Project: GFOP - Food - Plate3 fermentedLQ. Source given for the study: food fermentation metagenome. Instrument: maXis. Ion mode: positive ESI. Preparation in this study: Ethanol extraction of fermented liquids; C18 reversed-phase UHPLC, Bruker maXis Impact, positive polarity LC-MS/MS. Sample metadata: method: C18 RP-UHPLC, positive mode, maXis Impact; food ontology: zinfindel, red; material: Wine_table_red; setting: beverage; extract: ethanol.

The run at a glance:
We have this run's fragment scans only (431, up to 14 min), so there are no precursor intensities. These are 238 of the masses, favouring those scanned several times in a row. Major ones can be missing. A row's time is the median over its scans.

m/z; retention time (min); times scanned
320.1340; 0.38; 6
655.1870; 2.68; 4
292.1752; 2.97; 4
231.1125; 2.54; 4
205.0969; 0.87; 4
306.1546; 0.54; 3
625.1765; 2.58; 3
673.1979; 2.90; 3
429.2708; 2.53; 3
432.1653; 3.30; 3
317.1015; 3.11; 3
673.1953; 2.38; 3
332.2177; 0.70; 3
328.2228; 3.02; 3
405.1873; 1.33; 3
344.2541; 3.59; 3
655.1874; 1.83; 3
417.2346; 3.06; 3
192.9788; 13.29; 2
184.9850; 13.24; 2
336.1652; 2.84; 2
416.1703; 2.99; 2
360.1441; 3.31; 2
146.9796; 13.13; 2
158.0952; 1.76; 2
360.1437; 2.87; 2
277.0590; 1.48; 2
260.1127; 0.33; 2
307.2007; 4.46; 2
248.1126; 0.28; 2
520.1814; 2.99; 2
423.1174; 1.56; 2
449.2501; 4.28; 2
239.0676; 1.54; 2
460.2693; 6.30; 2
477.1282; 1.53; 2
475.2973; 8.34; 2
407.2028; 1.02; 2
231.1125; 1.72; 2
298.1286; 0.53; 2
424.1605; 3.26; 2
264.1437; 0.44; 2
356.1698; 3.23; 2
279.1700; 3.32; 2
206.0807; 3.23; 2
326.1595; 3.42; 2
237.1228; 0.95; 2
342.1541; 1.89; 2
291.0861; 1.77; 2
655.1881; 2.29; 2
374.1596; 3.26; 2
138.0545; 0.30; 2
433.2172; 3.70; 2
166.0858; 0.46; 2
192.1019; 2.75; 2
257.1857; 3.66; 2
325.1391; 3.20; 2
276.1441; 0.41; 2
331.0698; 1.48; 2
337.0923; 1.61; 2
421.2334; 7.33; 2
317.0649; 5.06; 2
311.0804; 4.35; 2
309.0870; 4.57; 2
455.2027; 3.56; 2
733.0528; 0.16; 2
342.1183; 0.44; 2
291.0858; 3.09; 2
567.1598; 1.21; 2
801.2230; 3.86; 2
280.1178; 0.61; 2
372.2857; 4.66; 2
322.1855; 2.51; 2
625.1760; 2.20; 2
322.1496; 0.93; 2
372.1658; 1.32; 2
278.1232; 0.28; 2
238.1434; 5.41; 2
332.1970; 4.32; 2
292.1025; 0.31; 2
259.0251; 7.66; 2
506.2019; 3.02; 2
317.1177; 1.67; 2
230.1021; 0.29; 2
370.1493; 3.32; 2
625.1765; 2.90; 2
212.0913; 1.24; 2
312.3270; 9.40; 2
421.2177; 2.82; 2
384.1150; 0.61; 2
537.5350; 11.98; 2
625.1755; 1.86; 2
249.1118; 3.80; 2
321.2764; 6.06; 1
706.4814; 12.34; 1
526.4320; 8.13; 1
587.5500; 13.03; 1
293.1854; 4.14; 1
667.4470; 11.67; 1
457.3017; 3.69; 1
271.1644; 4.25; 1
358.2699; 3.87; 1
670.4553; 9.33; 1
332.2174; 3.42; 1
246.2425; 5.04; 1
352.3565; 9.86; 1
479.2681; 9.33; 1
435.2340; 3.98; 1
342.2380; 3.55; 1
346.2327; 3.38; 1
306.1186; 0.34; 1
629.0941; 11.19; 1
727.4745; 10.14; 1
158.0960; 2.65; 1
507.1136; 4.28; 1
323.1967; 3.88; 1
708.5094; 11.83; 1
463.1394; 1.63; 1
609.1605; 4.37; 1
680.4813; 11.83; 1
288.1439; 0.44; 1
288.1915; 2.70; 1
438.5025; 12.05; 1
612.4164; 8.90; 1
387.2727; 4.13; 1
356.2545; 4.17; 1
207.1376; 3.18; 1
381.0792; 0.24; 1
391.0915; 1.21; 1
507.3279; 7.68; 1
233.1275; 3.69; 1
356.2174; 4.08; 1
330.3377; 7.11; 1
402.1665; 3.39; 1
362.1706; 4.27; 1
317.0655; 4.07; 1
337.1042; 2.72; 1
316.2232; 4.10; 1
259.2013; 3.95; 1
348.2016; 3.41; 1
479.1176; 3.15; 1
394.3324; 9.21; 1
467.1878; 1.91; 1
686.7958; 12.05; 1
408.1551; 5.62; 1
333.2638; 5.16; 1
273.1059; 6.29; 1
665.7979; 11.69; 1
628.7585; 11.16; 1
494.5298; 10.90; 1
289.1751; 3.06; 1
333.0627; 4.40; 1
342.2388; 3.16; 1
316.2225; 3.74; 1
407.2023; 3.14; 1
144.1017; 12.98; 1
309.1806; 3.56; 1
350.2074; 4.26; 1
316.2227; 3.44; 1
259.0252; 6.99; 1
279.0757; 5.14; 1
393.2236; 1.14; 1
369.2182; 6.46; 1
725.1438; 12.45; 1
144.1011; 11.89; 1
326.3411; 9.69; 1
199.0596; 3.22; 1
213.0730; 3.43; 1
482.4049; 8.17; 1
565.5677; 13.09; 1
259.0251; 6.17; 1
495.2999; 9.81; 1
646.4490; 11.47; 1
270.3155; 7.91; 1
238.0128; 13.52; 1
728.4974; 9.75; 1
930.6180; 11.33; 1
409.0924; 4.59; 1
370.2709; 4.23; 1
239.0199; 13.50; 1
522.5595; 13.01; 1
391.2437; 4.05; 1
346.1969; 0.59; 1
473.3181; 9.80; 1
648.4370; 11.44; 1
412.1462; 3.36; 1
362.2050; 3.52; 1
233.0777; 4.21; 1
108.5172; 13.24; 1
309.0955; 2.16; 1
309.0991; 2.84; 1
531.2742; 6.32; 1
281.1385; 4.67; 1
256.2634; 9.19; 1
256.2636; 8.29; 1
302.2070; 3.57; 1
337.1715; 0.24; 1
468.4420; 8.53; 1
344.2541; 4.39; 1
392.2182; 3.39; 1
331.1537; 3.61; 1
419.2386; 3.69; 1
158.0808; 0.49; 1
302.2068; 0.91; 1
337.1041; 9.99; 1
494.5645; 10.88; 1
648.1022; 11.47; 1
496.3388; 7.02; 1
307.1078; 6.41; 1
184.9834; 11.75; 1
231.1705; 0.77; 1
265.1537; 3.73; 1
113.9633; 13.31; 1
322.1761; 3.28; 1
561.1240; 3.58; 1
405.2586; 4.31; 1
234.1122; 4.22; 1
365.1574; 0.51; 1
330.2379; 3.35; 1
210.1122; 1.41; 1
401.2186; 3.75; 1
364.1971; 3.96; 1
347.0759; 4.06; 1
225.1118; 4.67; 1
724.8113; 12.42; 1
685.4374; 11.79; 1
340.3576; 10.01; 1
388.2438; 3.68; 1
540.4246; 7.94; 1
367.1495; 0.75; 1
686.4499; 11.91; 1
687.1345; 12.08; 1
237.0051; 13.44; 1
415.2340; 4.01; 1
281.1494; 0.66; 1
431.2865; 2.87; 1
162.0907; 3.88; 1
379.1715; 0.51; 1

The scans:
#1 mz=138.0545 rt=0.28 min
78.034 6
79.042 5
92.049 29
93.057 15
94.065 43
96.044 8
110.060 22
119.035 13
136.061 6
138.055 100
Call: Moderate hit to Trigonelline, C[n+]1cccc(C(=O)[O-])c1; C7H7NO2 as [M+H]+. The formula is firmer than the structure.
Peak assignments:
  138.055 = C7H8NO2+ precursor
  110.060 = C6H8NO+ (loss of CO)
  96.044 = C5H6NO+ (loss of C2H2O)
  94.065 = C6H8N+ (loss of CO2)
  93.057 = C6H7N+•
  92.049 = C6H6N+ (loss of CH2O2)
  79.042 = C5H5N+•
  78.034 = C5H4N+ (loss of C2H4O2)

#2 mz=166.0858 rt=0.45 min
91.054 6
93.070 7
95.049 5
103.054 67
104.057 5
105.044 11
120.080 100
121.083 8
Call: [M+H]+ of Phenylalanine (C9H11NO2); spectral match. NC(Cc1ccccc1)C(=O)O.
Peak assignments:
  120.080 = C8H10N+ phenylalanine immonium
  103.054 = C8H7+ (loss of CH5NO2)
  95.049 = C6H7O+ (loss of C3H5NO)
  93.070 = C7H9+ (loss of C2H3NO2)
  91.054 = C7H7+ benzyl/tropylium

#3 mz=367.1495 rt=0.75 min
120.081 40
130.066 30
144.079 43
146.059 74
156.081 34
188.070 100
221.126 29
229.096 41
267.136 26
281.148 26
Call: [M+H]+ of C17H22N2O7; best candidate, uncertain: 1-beta-D-Glucopyranosyl-L-tryptophan, NC(Cc1cn(C2OC(CO)C(O)C(O)C2O)c2ccccc12)C(=O)O.
Possible structures for C17H22N2O7 [M+H]+ (probability):
  1-beta-D-Glucopyranosyl-L-tryptophan, NC(Cc1cn(C2OC(CO)C(O)C(O)C2O)c2ccccc12)C(=O)O, p=66%
  Tryptophan 2-C-mannoside, NC(Cc1c(C2OC(CO)C(O)C(O)C2O)[nH]c2ccccc12)C(=O)O, p=9%
  none of these, p=25%
Peak assignments:
  281.148 = C14H21N2O4+ (loss of C3H2O3)
  229.096 = C13H13N2O2+
  188.070 = C11H10NO2+
  156.081 = C11H10N+
  146.059 = C9H8NO+
  120.081 = C8H10N+

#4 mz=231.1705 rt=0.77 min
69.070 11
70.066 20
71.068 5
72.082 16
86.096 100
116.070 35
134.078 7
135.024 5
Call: Tentatively H-Ile-Val-OH, CCC(C)C(N)C(=O)NC(C(=O)O)C(C)C or a related isomer (C11H22N2O3, [M+H]+).
Possible structures for C11H22N2O3 [M+H]+ (probability):
  H-Ile-Val-OH, CCC(C)C(N)C(=O)NC(C(=O)O)C(C)C, p=11%
  Leucylvaline, CC(C)CC(N)C(=O)NC(C(=O)O)C(C)C, p=9%
  none of these, p=80%
Peak assignments:
  116.070 = C5H10NO2+
  86.096 = C5H12N+
  69.070 = C5H9+

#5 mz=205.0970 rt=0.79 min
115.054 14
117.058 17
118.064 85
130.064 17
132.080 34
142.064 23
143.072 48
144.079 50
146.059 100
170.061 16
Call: Tryptophan, C11H12N2O2, [M+H]+, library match (level 2). SMILES NC(Cc1c[nH]c2ccccc12)C(=O)O.
Peak assignments:
  170.061 = C11H8NO+ (loss of H2O + NH3)
  146.059 = C9H8NO+ (loss of C2H5NO)
  143.072 = C10H9N+•
  132.080 = C9H10N+ (loss of C2H3NO2)
  130.064 = C9H8N+ indolylmethyl (quinolinium)
  118.064 = C8H8N+ (loss of C3H5NO2)
  117.058 = C8H7N+•
  115.054 = C9H7+ (loss of C2H6N2O2)

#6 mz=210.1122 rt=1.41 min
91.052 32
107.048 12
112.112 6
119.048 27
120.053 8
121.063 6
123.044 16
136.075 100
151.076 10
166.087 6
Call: [M+H]+ of C11H15NO3: Tyrosine ethyl ester, CCOC(=O)C(N)Cc1ccc(O)cc1.
Possible structures for C11H15NO3 [M+H]+ (probability):
  Tyrosine ethyl ester, CCOC(=O)C(N)Cc1ccc(O)cc1, p=92%
  none of these, p=8%
Peak assignments:
  166.087 = C9H12NO2+ (loss of C2H4O)
  151.076 = C9H11O2+ (loss of C2H5NO)
  136.075 = C8H10NO+ tyrosine immonium
  123.044 = C7H7O2+ (loss of C4H9NO)
  121.063 = C8H9O+ (loss of C3H7NO2)
  119.048 = C8H7O+ (loss of C3H9NO2)
  112.112 = C7H14N+ (loss of C4H2O3)
  107.048 = C7H7O+ hydroxybenzyl

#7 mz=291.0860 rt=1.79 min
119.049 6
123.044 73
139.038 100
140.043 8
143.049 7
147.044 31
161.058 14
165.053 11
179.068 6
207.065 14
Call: [M+H]+, C15H14O6, c1(O)cc(O)cc2c1CC(O)C(c1ccc(O)c(O)c1)O2, epicatechin [level 2] Ambiguous: 3`,4,4`,5,7-Pentahydroxyflavan (Oc1cc(O)c2c(c1)OC(c1ccc(O)c(O)c1)CC2O) fits too.
Peak assignments:
  207.065 = C11H11O4+ (loss of C4H4O2)
  147.044 = C9H7O2+
  143.049 = C10H7O+
  139.038 = C7H7O3+
  123.044 = C7H7O2+
  119.049 = C8H7O+

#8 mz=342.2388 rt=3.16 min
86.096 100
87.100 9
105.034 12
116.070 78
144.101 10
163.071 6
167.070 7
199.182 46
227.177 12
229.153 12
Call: Tentatively Ile-Ile-Pro, CCC(C)C(N)C(=O)NC(C(=O)N1CCCC1C(=O)O)C(C)CC or a related isomer (C17H31N3O4, [M+H]+).
Possible structures for C17H31N3O4 [M+H]+ (probability):
  Ile-Ile-Pro, CCC(C)C(N)C(=O)NC(C(=O)N1CCCC1C(=O)O)C(C)CC, p=24%
  Ile-Leu-Pro, CCC(C)C(N)C(=O)NC(CC(C)C)C(=O)N1CCCC1C(=O)O, p=8%
  Leu-Ile-Pro, CCC(C)C(NC(=O)C(N)CC(C)C)C(=O)N1CCCC1C(=O)O, p=5%
  Leu-Leu-Pro, CC(C)CC(N)C(=O)NC(CC(C)C)C(=O)N1CCCC1C(=O)O, p=5%
  none of these, p=58%
Peak assignments:
  229.153 = C11H21N2O3+
  167.070 = C9H11O3+
  163.071 = C5H11N2O4+
  144.101 = C7H14NO2+
  116.070 = C5H10NO2+
  105.034 = C7H5O+
  86.096 = C5H12N+

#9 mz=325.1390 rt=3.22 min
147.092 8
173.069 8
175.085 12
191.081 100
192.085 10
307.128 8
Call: Likely Quinoxalinedione + 2Methyl +, Cc1cc2[nH]c(=O)c(=O)n(CC(O)C(O)C(O)CO)c2cc1C (C15H20N2O6, [M+H]+). Likely class: Diazanaphthalenes.
Possible structures for C15H20N2O6 [M+H]+ (probability):
  Quinoxalinedione + 2Methyl +, Cc1cc2[nH]c(=O)c(=O)n(CC(O)C(O)C(O)CO)c2cc1C, p=78%
  Cc1cc2[nH]c(=O)c(=O)[nH]c2c(CC(O)C(O)C(O)CO)c1C, p=5%
  none of these, p=17%
Peak assignments:
  307.128 = C15H19N2O5+ (loss of H2O)
  191.081 = C10H11N2O2+
  175.085 = C10H11N2O+
  173.069 = C10H9N2O+
  147.092 = C9H11N2+

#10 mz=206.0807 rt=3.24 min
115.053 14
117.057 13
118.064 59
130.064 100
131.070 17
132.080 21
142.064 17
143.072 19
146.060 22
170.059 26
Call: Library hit: Indolelactic acid; C11H11NO3; [M+H]+; O=C(O)C(O)Cc1c[nH]c2ccccc12. A positional isomer or stereoisomer could give the same spectrum.
Peak assignments:
  170.059 = C11H8NO+ (loss of 2 H2O)
  146.060 = C9H8NO+ (loss of C2H4O2)
  143.072 = C10H9N+•
  142.064 = C10H8N+ (loss of CH2O2 + H2O)
  132.080 = C9H10N+ (loss of C2H2O3)
  130.064 = C9H8N+ indolylmethyl (quinolinium)
  118.064 = C8H8N+ (loss of C3H4O3)
  117.057 = C8H7N+•
  115.053 = C9H7+ (loss of C2H5NO3)

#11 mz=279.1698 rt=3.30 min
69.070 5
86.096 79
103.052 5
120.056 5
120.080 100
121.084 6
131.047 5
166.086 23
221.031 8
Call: H-Leu-Phe-OH, C15H22N2O3, [M+H]+, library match (level 2). SMILES CC(C)CC(N)C(=O)NC(Cc1ccccc1)C(=O)O Stereochemistry is not determined.
Peak assignments:
  166.086 = C9H12NO2+
  120.080 = C8H10N+
  86.096 = C5H12N+
  69.070 = C5H9+

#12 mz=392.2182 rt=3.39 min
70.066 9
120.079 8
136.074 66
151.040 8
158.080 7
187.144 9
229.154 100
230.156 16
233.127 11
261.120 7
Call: Tentatively Tyr-Pro-Ile, CCC(C)C(NC(=O)C1CCCN1C(=O)C(N)Cc1ccc(O)cc1)C(=O)O or a related isomer (C20H29N3O5, [M+H]+).
Possible structures for C20H29N3O5 [M+H]+ (probability):
  Tyr-Pro-Ile, CCC(C)C(NC(=O)C1CCCN1C(=O)C(N)Cc1ccc(O)cc1)C(=O)O, p=10%
  none of these, p=90%
Peak assignments:
  233.127 = C13H17N2O2+
  229.154 = C11H21N2O3+
  187.144 = C9H19N2O2+
  158.080 = C7H12NO3+
  136.074 = C8H10NO+
  70.066 = C4H8N+

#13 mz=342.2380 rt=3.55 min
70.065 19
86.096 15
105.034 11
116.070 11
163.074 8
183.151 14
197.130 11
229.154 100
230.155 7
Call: [M+H]+ of C17H31N3O4. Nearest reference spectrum diprotin A, CCC(C)C(N)C(=O)N1CCCC1C(=O)NC(C(=O)O)C(C)CC; the fit is partial, so an isomer is as likely.
Peak assignments:
  229.154 = C11H21N2O3+
  116.070 = C5H10NO2+
  86.096 = C5H12N+
  70.065 = C4H8N+

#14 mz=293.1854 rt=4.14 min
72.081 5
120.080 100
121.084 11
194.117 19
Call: [M+H]+ of C16H24N2O3; probably CCOC(=O)C(Cc1ccccc1)NC(=O)C(N)C(C)C or a near isomer.
Peak assignments:
  194.117 = C11H16NO2+ (loss of C5H9NO)
  120.080 = C8H10N+
  72.081 = C4H10N+

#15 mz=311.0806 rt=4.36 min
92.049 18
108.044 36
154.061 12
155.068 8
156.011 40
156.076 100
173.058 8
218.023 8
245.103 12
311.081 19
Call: Likely Sulfadimethoxine, COc1cc(NS(=O)(=O)c2ccc(N)cc2)nc(OC)n1 (C12H14N4O4S, [M+H]+).
Possible structures for C12H14N4O4S [M+H]+ (probability):
  Sulfadimethoxine, COc1cc(NS(=O)(=O)c2ccc(N)cc2)nc(OC)n1, p=79%
  sulphamoprine, COc1cc(OC)nc(NS(=O)(=O)c2ccc(N)cc2)n1, p=9%
  Sulfadoxine, COc1ncnc(NS(=O)(=O)c2ccc(N)cc2)c1OC, p=5%
  none of these, p=7%
Peak assignments:
  311.081 = C12H15N4O4S+ precursor
  245.103 = C12H13N4O2+ (loss of H2O2S)
  218.023 = C6H8N3O4S+ (loss of C6H7N)
  156.076 = C6H10N3O2+
  156.011 = C6H6NO2S+
  154.061 = C6H8N3O2+
  108.044 = C6H6NO+
  92.049 = C6H6N+

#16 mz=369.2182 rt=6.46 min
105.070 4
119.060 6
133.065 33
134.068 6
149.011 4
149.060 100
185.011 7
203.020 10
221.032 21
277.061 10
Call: Likely Methoxyfenozide, COc1cccc(C(=O)NN(C(=O)c2cc(C)cc(C)c2)C(C)(C)C)c1C (C22H28N2O3, [M+H]+).
Possible structures for C22H28N2O3 [M+H]+ (probability):
  Methoxyfenozide, COc1cccc(C(=O)NN(C(=O)c2cc(C)cc(C)c2)C(C)(C)C)c1C, p=82%
  none of these, p=18%
Peak assignments:
  149.060 = C9H9O2+
  133.065 = C9H9O+
  119.060 = C7H7N2+
  105.070 = C8H9+

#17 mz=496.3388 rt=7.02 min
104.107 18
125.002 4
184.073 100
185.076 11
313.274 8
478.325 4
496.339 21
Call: lysophosphatidylcholine; LPC 16:0; C24H50NO7P; [M+H]+. Branching and the place of the chain on the backbone are not determined.
Peak assignments:
  496.339 = C24H51NO7P+ precursor
  478.325 = C24H49NO6P+ (loss of H2O)
  313.274 = C19H37O3+
  184.073 = C5H15NO4P+
  104.107 = C5H14NO+

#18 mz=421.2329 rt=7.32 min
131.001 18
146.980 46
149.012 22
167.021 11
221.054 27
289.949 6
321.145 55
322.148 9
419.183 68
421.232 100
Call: [M+Na]+ of C18H39O7P: Tri(butoxyethyl)phosphate, CCCCOCCOP(=O)(OCCOCCCC)OCCOCCCC.
Possible structures for C18H39O7P [M+Na]+ (probability):
  Tri(butoxyethyl)phosphate, CCCCOCCOP(=O)(OCCOCCCC)OCCOCCCC, p=90%
  none of these, p=10%
Peak assignments:
  421.232 = C18H39NaO7P+ precursor
  321.145 = C12H27NaO6P+
  221.054 = C6H15NaO5P+
  146.980 = C2H5NaO4P+

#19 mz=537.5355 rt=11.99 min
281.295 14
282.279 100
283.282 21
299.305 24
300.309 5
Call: Tentatively N-[2-(hexadecanoylamino)ethyl]hexadecanamide, CCCCCCCCCCCCCCCC(=O)NCCNC(=O)CCCCCCCCCCCCCCC or a related isomer (C34H68N2O2, [M+H]+). Likely class: Fatty Acyls.
Peak assignments:
  299.305 = C18H39N2O+
  282.279 = C18H36NO+
  281.295 = C18H37N2+

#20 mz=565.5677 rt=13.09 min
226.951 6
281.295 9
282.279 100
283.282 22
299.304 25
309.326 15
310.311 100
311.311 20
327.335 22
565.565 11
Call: Tentatively N-[2-(hexadecanoylamino)ethyl]octadecanamide, CCCCCCCCCCCCCCCCCC(=O)NCCNC(=O)CCCCCCCCCCCCCCC or a related isomer (C36H72N2O2, [M+H]+).
Peak assignments:
  565.565 = C36H73N2O2+ precursor
  327.335 = C20H43N2O+
  310.311 = C20H40NO+
  309.326 = C20H41N2+
  299.304 = C18H39N2O+
  282.279 = C18H36NO+
  281.295 = C18H37N2+

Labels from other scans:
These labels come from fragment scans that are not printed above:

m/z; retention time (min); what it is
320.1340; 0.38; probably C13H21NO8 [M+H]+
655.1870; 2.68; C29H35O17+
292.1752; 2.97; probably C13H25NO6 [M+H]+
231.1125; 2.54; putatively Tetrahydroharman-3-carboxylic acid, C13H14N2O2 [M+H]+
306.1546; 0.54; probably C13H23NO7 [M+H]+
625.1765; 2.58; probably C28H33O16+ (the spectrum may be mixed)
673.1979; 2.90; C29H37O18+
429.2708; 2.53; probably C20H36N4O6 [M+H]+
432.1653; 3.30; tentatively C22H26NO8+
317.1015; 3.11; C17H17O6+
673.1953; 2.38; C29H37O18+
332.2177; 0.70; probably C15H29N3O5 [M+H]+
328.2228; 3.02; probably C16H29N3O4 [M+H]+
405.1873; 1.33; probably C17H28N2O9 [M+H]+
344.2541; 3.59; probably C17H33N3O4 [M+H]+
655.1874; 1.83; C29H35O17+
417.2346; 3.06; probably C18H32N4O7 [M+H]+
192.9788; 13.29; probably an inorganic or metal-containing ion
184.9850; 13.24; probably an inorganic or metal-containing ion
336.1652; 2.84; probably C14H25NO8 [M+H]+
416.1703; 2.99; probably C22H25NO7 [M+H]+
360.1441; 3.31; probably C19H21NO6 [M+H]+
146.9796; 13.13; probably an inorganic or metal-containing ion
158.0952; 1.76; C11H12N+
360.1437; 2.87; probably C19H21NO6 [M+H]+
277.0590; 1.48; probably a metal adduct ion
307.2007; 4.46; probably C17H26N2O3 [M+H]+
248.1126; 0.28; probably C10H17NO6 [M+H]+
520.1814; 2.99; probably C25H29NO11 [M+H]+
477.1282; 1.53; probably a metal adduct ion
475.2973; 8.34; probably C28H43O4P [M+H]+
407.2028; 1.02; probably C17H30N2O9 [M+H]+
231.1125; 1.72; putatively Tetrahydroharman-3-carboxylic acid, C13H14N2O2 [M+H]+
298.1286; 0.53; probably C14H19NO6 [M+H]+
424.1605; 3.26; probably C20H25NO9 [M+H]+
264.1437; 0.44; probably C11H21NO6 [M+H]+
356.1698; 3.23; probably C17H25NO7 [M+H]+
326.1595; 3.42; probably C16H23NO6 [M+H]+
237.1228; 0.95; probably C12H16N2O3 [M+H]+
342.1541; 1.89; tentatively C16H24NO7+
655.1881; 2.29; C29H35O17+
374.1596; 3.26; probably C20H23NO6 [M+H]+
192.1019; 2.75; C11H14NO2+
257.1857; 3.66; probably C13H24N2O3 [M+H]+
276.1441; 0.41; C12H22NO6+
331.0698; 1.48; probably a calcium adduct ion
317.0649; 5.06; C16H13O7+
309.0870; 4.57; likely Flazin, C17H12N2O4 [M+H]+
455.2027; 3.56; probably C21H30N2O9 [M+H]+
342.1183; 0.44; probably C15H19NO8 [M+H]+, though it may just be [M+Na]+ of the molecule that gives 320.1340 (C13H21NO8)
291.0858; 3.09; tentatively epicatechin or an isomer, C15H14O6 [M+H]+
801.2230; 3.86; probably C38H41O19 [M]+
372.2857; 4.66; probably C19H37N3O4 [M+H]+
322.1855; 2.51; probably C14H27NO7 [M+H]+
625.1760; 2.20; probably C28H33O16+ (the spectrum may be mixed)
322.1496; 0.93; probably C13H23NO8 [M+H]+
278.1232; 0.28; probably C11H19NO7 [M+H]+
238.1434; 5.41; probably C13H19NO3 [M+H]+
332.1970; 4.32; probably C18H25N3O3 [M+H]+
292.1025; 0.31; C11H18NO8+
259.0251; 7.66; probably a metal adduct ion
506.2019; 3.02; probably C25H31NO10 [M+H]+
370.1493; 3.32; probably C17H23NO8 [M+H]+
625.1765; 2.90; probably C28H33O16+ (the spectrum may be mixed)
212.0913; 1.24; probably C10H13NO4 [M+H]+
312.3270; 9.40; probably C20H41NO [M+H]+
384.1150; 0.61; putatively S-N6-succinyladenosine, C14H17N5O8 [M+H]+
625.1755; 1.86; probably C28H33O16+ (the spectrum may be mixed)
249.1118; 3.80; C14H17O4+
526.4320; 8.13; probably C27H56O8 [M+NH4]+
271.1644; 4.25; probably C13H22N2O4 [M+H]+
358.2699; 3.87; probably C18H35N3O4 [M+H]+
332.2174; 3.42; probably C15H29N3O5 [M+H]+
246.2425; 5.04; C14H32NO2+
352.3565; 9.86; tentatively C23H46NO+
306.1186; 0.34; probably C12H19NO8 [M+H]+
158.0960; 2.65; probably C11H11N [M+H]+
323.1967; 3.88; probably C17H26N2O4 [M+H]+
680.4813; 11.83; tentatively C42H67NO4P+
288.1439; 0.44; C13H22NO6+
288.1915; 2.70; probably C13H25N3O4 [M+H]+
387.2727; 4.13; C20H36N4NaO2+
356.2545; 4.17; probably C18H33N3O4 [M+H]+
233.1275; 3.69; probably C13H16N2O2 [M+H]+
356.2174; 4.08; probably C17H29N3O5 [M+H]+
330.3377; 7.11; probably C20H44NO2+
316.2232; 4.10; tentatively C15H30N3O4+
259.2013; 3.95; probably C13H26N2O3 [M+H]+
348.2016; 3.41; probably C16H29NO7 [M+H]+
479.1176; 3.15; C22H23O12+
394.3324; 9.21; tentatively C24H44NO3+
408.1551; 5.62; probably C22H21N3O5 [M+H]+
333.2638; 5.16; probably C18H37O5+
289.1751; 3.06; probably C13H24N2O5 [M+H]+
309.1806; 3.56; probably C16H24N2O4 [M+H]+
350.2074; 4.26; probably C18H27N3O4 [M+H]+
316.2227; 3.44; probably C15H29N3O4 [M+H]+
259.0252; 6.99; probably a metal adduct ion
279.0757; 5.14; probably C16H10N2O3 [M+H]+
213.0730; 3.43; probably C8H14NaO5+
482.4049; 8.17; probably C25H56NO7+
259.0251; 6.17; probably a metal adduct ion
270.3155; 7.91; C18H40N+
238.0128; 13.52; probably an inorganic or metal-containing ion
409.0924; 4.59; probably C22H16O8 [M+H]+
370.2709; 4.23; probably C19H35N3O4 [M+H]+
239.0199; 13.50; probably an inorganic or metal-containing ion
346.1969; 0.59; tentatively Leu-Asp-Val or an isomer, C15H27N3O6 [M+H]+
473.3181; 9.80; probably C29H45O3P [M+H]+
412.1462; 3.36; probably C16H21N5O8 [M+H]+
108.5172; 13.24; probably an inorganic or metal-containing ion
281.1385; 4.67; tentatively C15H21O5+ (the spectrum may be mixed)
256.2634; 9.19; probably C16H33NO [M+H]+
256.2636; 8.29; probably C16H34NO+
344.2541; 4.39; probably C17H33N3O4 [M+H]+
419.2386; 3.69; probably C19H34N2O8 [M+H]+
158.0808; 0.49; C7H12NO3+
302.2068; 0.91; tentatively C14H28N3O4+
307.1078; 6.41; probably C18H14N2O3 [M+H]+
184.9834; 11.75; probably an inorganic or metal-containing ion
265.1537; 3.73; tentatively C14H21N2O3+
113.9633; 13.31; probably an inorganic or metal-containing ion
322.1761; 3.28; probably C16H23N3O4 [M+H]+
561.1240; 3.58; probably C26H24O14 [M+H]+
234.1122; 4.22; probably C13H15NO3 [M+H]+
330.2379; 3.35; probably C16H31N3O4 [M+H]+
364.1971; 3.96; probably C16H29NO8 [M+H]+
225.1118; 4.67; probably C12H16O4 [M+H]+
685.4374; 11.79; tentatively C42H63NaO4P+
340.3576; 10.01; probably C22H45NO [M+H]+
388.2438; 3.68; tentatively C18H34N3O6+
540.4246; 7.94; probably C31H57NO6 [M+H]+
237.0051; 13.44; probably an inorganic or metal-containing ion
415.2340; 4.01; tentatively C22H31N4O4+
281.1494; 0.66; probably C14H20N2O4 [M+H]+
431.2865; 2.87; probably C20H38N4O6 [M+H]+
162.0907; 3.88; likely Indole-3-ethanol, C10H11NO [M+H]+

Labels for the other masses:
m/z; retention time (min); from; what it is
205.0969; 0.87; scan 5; putatively Tryptophan, C11H12N2O2 [M+H]+
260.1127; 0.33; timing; probably [M+H-H2O]+ of the molecule that gives 278.1232 (C11H19NO7)
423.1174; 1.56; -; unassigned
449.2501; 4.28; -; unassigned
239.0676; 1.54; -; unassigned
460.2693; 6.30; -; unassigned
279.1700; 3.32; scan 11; putatively H-Leu-Phe-OH or an isomer, C15H22N2O3 [M+H]+
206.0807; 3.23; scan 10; putatively Indolelactic acid, C11H11NO3 [M+H]+
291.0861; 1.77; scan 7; putatively epicatechin or an isomer, C15H14O6 [M+H]+
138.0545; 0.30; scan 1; tentatively Trigonelline or an isomer, C7H7NO2 [M+H]+
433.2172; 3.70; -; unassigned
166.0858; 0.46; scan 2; putatively Phenylalanine, C9H11NO2 [M+H]+
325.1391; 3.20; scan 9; likely Quinoxalinedione + 2Methyl +, C15H20N2O6 [M+H]+
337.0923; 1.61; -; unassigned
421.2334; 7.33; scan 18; Tri(butoxyethyl)phosphate, C18H39O7P [M+Na]+, usually a lab contaminant
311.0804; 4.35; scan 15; likely Sulfadimethoxine, C12H14N4O4S [M+H]+, often an added standard
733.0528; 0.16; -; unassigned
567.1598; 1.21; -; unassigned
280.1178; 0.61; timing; probably [M+H-H2O]+ of the molecule that gives 298.1286 (C14H19NO6)
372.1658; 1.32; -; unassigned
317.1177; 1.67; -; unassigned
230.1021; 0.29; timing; probably [M+H-H2O]+ of the molecule that gives 248.1126 (C10H17NO6)
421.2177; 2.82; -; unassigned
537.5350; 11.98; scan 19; tentatively N-[2-(hexadecanoylamino)ethyl]hexadecanamide or an isomer, C34H68N2O2 [M+H]+, usually a lab contaminant
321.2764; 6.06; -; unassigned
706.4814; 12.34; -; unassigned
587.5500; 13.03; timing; probably [M+Na]+ of the molecule that gives 565.5677 (tentatively N-[2-(hexadecanoylamino)ethyl]octadecanamide or an isomer), usually a lab contaminant
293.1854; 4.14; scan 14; likely CCOC(=O)C(Cc1ccccc1)NC(=O)C(N)C(C)C or an isomer, C16H24N2O3 [M+H]+
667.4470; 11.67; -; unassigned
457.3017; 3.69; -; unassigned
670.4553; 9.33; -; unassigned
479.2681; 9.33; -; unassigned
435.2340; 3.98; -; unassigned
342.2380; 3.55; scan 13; tentatively diprotin A or an isomer, C17H31N3O4 [M+H]+
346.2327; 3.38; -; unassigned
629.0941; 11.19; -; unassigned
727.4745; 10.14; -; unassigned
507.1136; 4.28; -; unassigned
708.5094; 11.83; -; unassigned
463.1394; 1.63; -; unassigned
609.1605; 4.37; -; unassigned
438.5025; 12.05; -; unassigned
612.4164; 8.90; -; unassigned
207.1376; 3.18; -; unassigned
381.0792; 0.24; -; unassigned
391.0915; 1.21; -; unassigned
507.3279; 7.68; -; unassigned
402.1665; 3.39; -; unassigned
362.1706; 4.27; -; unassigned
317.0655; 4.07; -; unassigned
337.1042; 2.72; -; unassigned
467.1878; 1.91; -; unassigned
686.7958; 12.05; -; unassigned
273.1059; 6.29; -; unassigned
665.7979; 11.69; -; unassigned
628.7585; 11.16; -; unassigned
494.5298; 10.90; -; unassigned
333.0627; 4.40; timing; probably [M+Na]+ of the molecule that gives 311.0804 (likely Sulfadimethoxine), often an added standard
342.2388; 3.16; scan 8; tentatively Ile-Ile-Pro or an isomer, C17H31N3O4 [M+H]+
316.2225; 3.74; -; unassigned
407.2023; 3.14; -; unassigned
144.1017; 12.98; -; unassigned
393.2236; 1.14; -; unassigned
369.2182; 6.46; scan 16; likely Methoxyfenozide, C22H28N2O3 [M+H]+
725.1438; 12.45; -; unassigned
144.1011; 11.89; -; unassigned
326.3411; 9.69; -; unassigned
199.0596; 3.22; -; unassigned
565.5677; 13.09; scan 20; tentatively N-[2-(hexadecanoylamino)ethyl]octadecanamide or an isomer, C36H72N2O2 [M+H]+, usually a lab contaminant
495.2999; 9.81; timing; probably [M+Na]+ of the molecule that gives 473.3181 (C29H45O3P)
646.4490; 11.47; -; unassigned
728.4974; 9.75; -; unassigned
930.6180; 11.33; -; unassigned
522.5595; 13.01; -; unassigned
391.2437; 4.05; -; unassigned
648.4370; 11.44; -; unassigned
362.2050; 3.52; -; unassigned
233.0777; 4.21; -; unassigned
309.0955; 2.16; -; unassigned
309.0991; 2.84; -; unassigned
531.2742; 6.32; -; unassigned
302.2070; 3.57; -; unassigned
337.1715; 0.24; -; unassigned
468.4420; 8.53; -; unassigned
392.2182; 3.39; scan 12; tentatively Tyr-Pro-Ile or an isomer, C20H29N3O5 [M+H]+
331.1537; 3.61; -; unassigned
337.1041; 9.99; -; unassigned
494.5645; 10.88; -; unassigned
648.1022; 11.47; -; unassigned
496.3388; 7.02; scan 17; LPC 16:0, C24H50NO7P [M+H]+
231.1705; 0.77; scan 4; tentatively H-Ile-Val-OH or an isomer, C11H22N2O3 [M+H]+
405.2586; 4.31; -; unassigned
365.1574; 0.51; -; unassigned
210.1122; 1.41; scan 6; Tyrosine ethyl ester, C11H15NO3 [M+H]+
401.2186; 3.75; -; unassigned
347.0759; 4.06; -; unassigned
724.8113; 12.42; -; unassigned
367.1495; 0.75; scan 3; tentatively 1-beta-D-Glucopyranosyl-L-tryptophan, C17H22N2O7 [M+H]+
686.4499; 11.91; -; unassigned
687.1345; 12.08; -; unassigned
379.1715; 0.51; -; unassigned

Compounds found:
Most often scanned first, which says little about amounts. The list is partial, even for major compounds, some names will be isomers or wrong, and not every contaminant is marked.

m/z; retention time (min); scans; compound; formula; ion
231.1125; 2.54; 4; putatively Tetrahydroharman-3-carboxylic acid; C13H14N2O2; [M+H]+
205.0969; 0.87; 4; putatively Tryptophan; C11H12N2O2; [M+H]+
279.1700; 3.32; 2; putatively H-Leu-Phe-OH or an isomer; C15H22N2O3; [M+H]+
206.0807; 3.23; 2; putatively Indolelactic acid; C11H11NO3; [M+H]+
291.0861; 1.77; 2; putatively epicatechin or an isomer; C15H14O6; [M+H]+
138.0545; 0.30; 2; tentatively Trigonelline or an isomer; C7H7NO2; [M+H]+
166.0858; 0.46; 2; putatively Phenylalanine; C9H11NO2; [M+H]+
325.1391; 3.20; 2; likely Quinoxalinedione + 2Methyl +; C15H20N2O6; [M+H]+
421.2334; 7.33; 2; Tri(butoxyethyl)phosphate, usually a lab contaminant; C18H39O7P; [M+Na]+
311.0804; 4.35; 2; likely Sulfadimethoxine, often an added standard; C12H14N4O4S; [M+H]+
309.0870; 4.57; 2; likely Flazin; C17H12N2O4; [M+H]+
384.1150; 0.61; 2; putatively S-N6-succinyladenosine; C14H17N5O8; [M+H]+
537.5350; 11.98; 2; tentatively N-[2-(hexadecanoylamino)ethyl]hexadecanamide or an isomer, usually a lab contaminant; C34H68N2O2; [M+H]+
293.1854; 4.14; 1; likely CCOC(=O)C(Cc1ccccc1)NC(=O)C(N)C(C)C or an isomer; C16H24N2O3; [M+H]+
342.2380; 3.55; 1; tentatively diprotin A or an isomer; C17H31N3O4; [M+H]+
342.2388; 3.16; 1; tentatively Ile-Ile-Pro or an isomer; C17H31N3O4; [M+H]+
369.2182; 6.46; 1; likely Methoxyfenozide; C22H28N2O3; [M+H]+
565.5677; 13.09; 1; tentatively N-[2-(hexadecanoylamino)ethyl]octadecanamide or an isomer, usually a lab contaminant; C36H72N2O2; [M+H]+
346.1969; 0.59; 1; tentatively Leu-Asp-Val or an isomer; C15H27N3O6; [M+H]+
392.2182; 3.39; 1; tentatively Tyr-Pro-Ile or an isomer; C20H29N3O5; [M+H]+
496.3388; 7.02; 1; LPC 16:0; C24H50NO7P; [M+H]+
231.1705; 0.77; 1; tentatively H-Ile-Val-OH or an isomer; C11H22N2O3; [M+H]+
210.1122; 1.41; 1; Tyrosine ethyl ester; C11H15NO3; [M+H]+
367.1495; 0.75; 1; tentatively 1-beta-D-Glucopyranosyl-L-tryptophan; C17H22N2O7; [M+H]+
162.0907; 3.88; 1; likely Indole-3-ethanol; C10H11NO; [M+H]+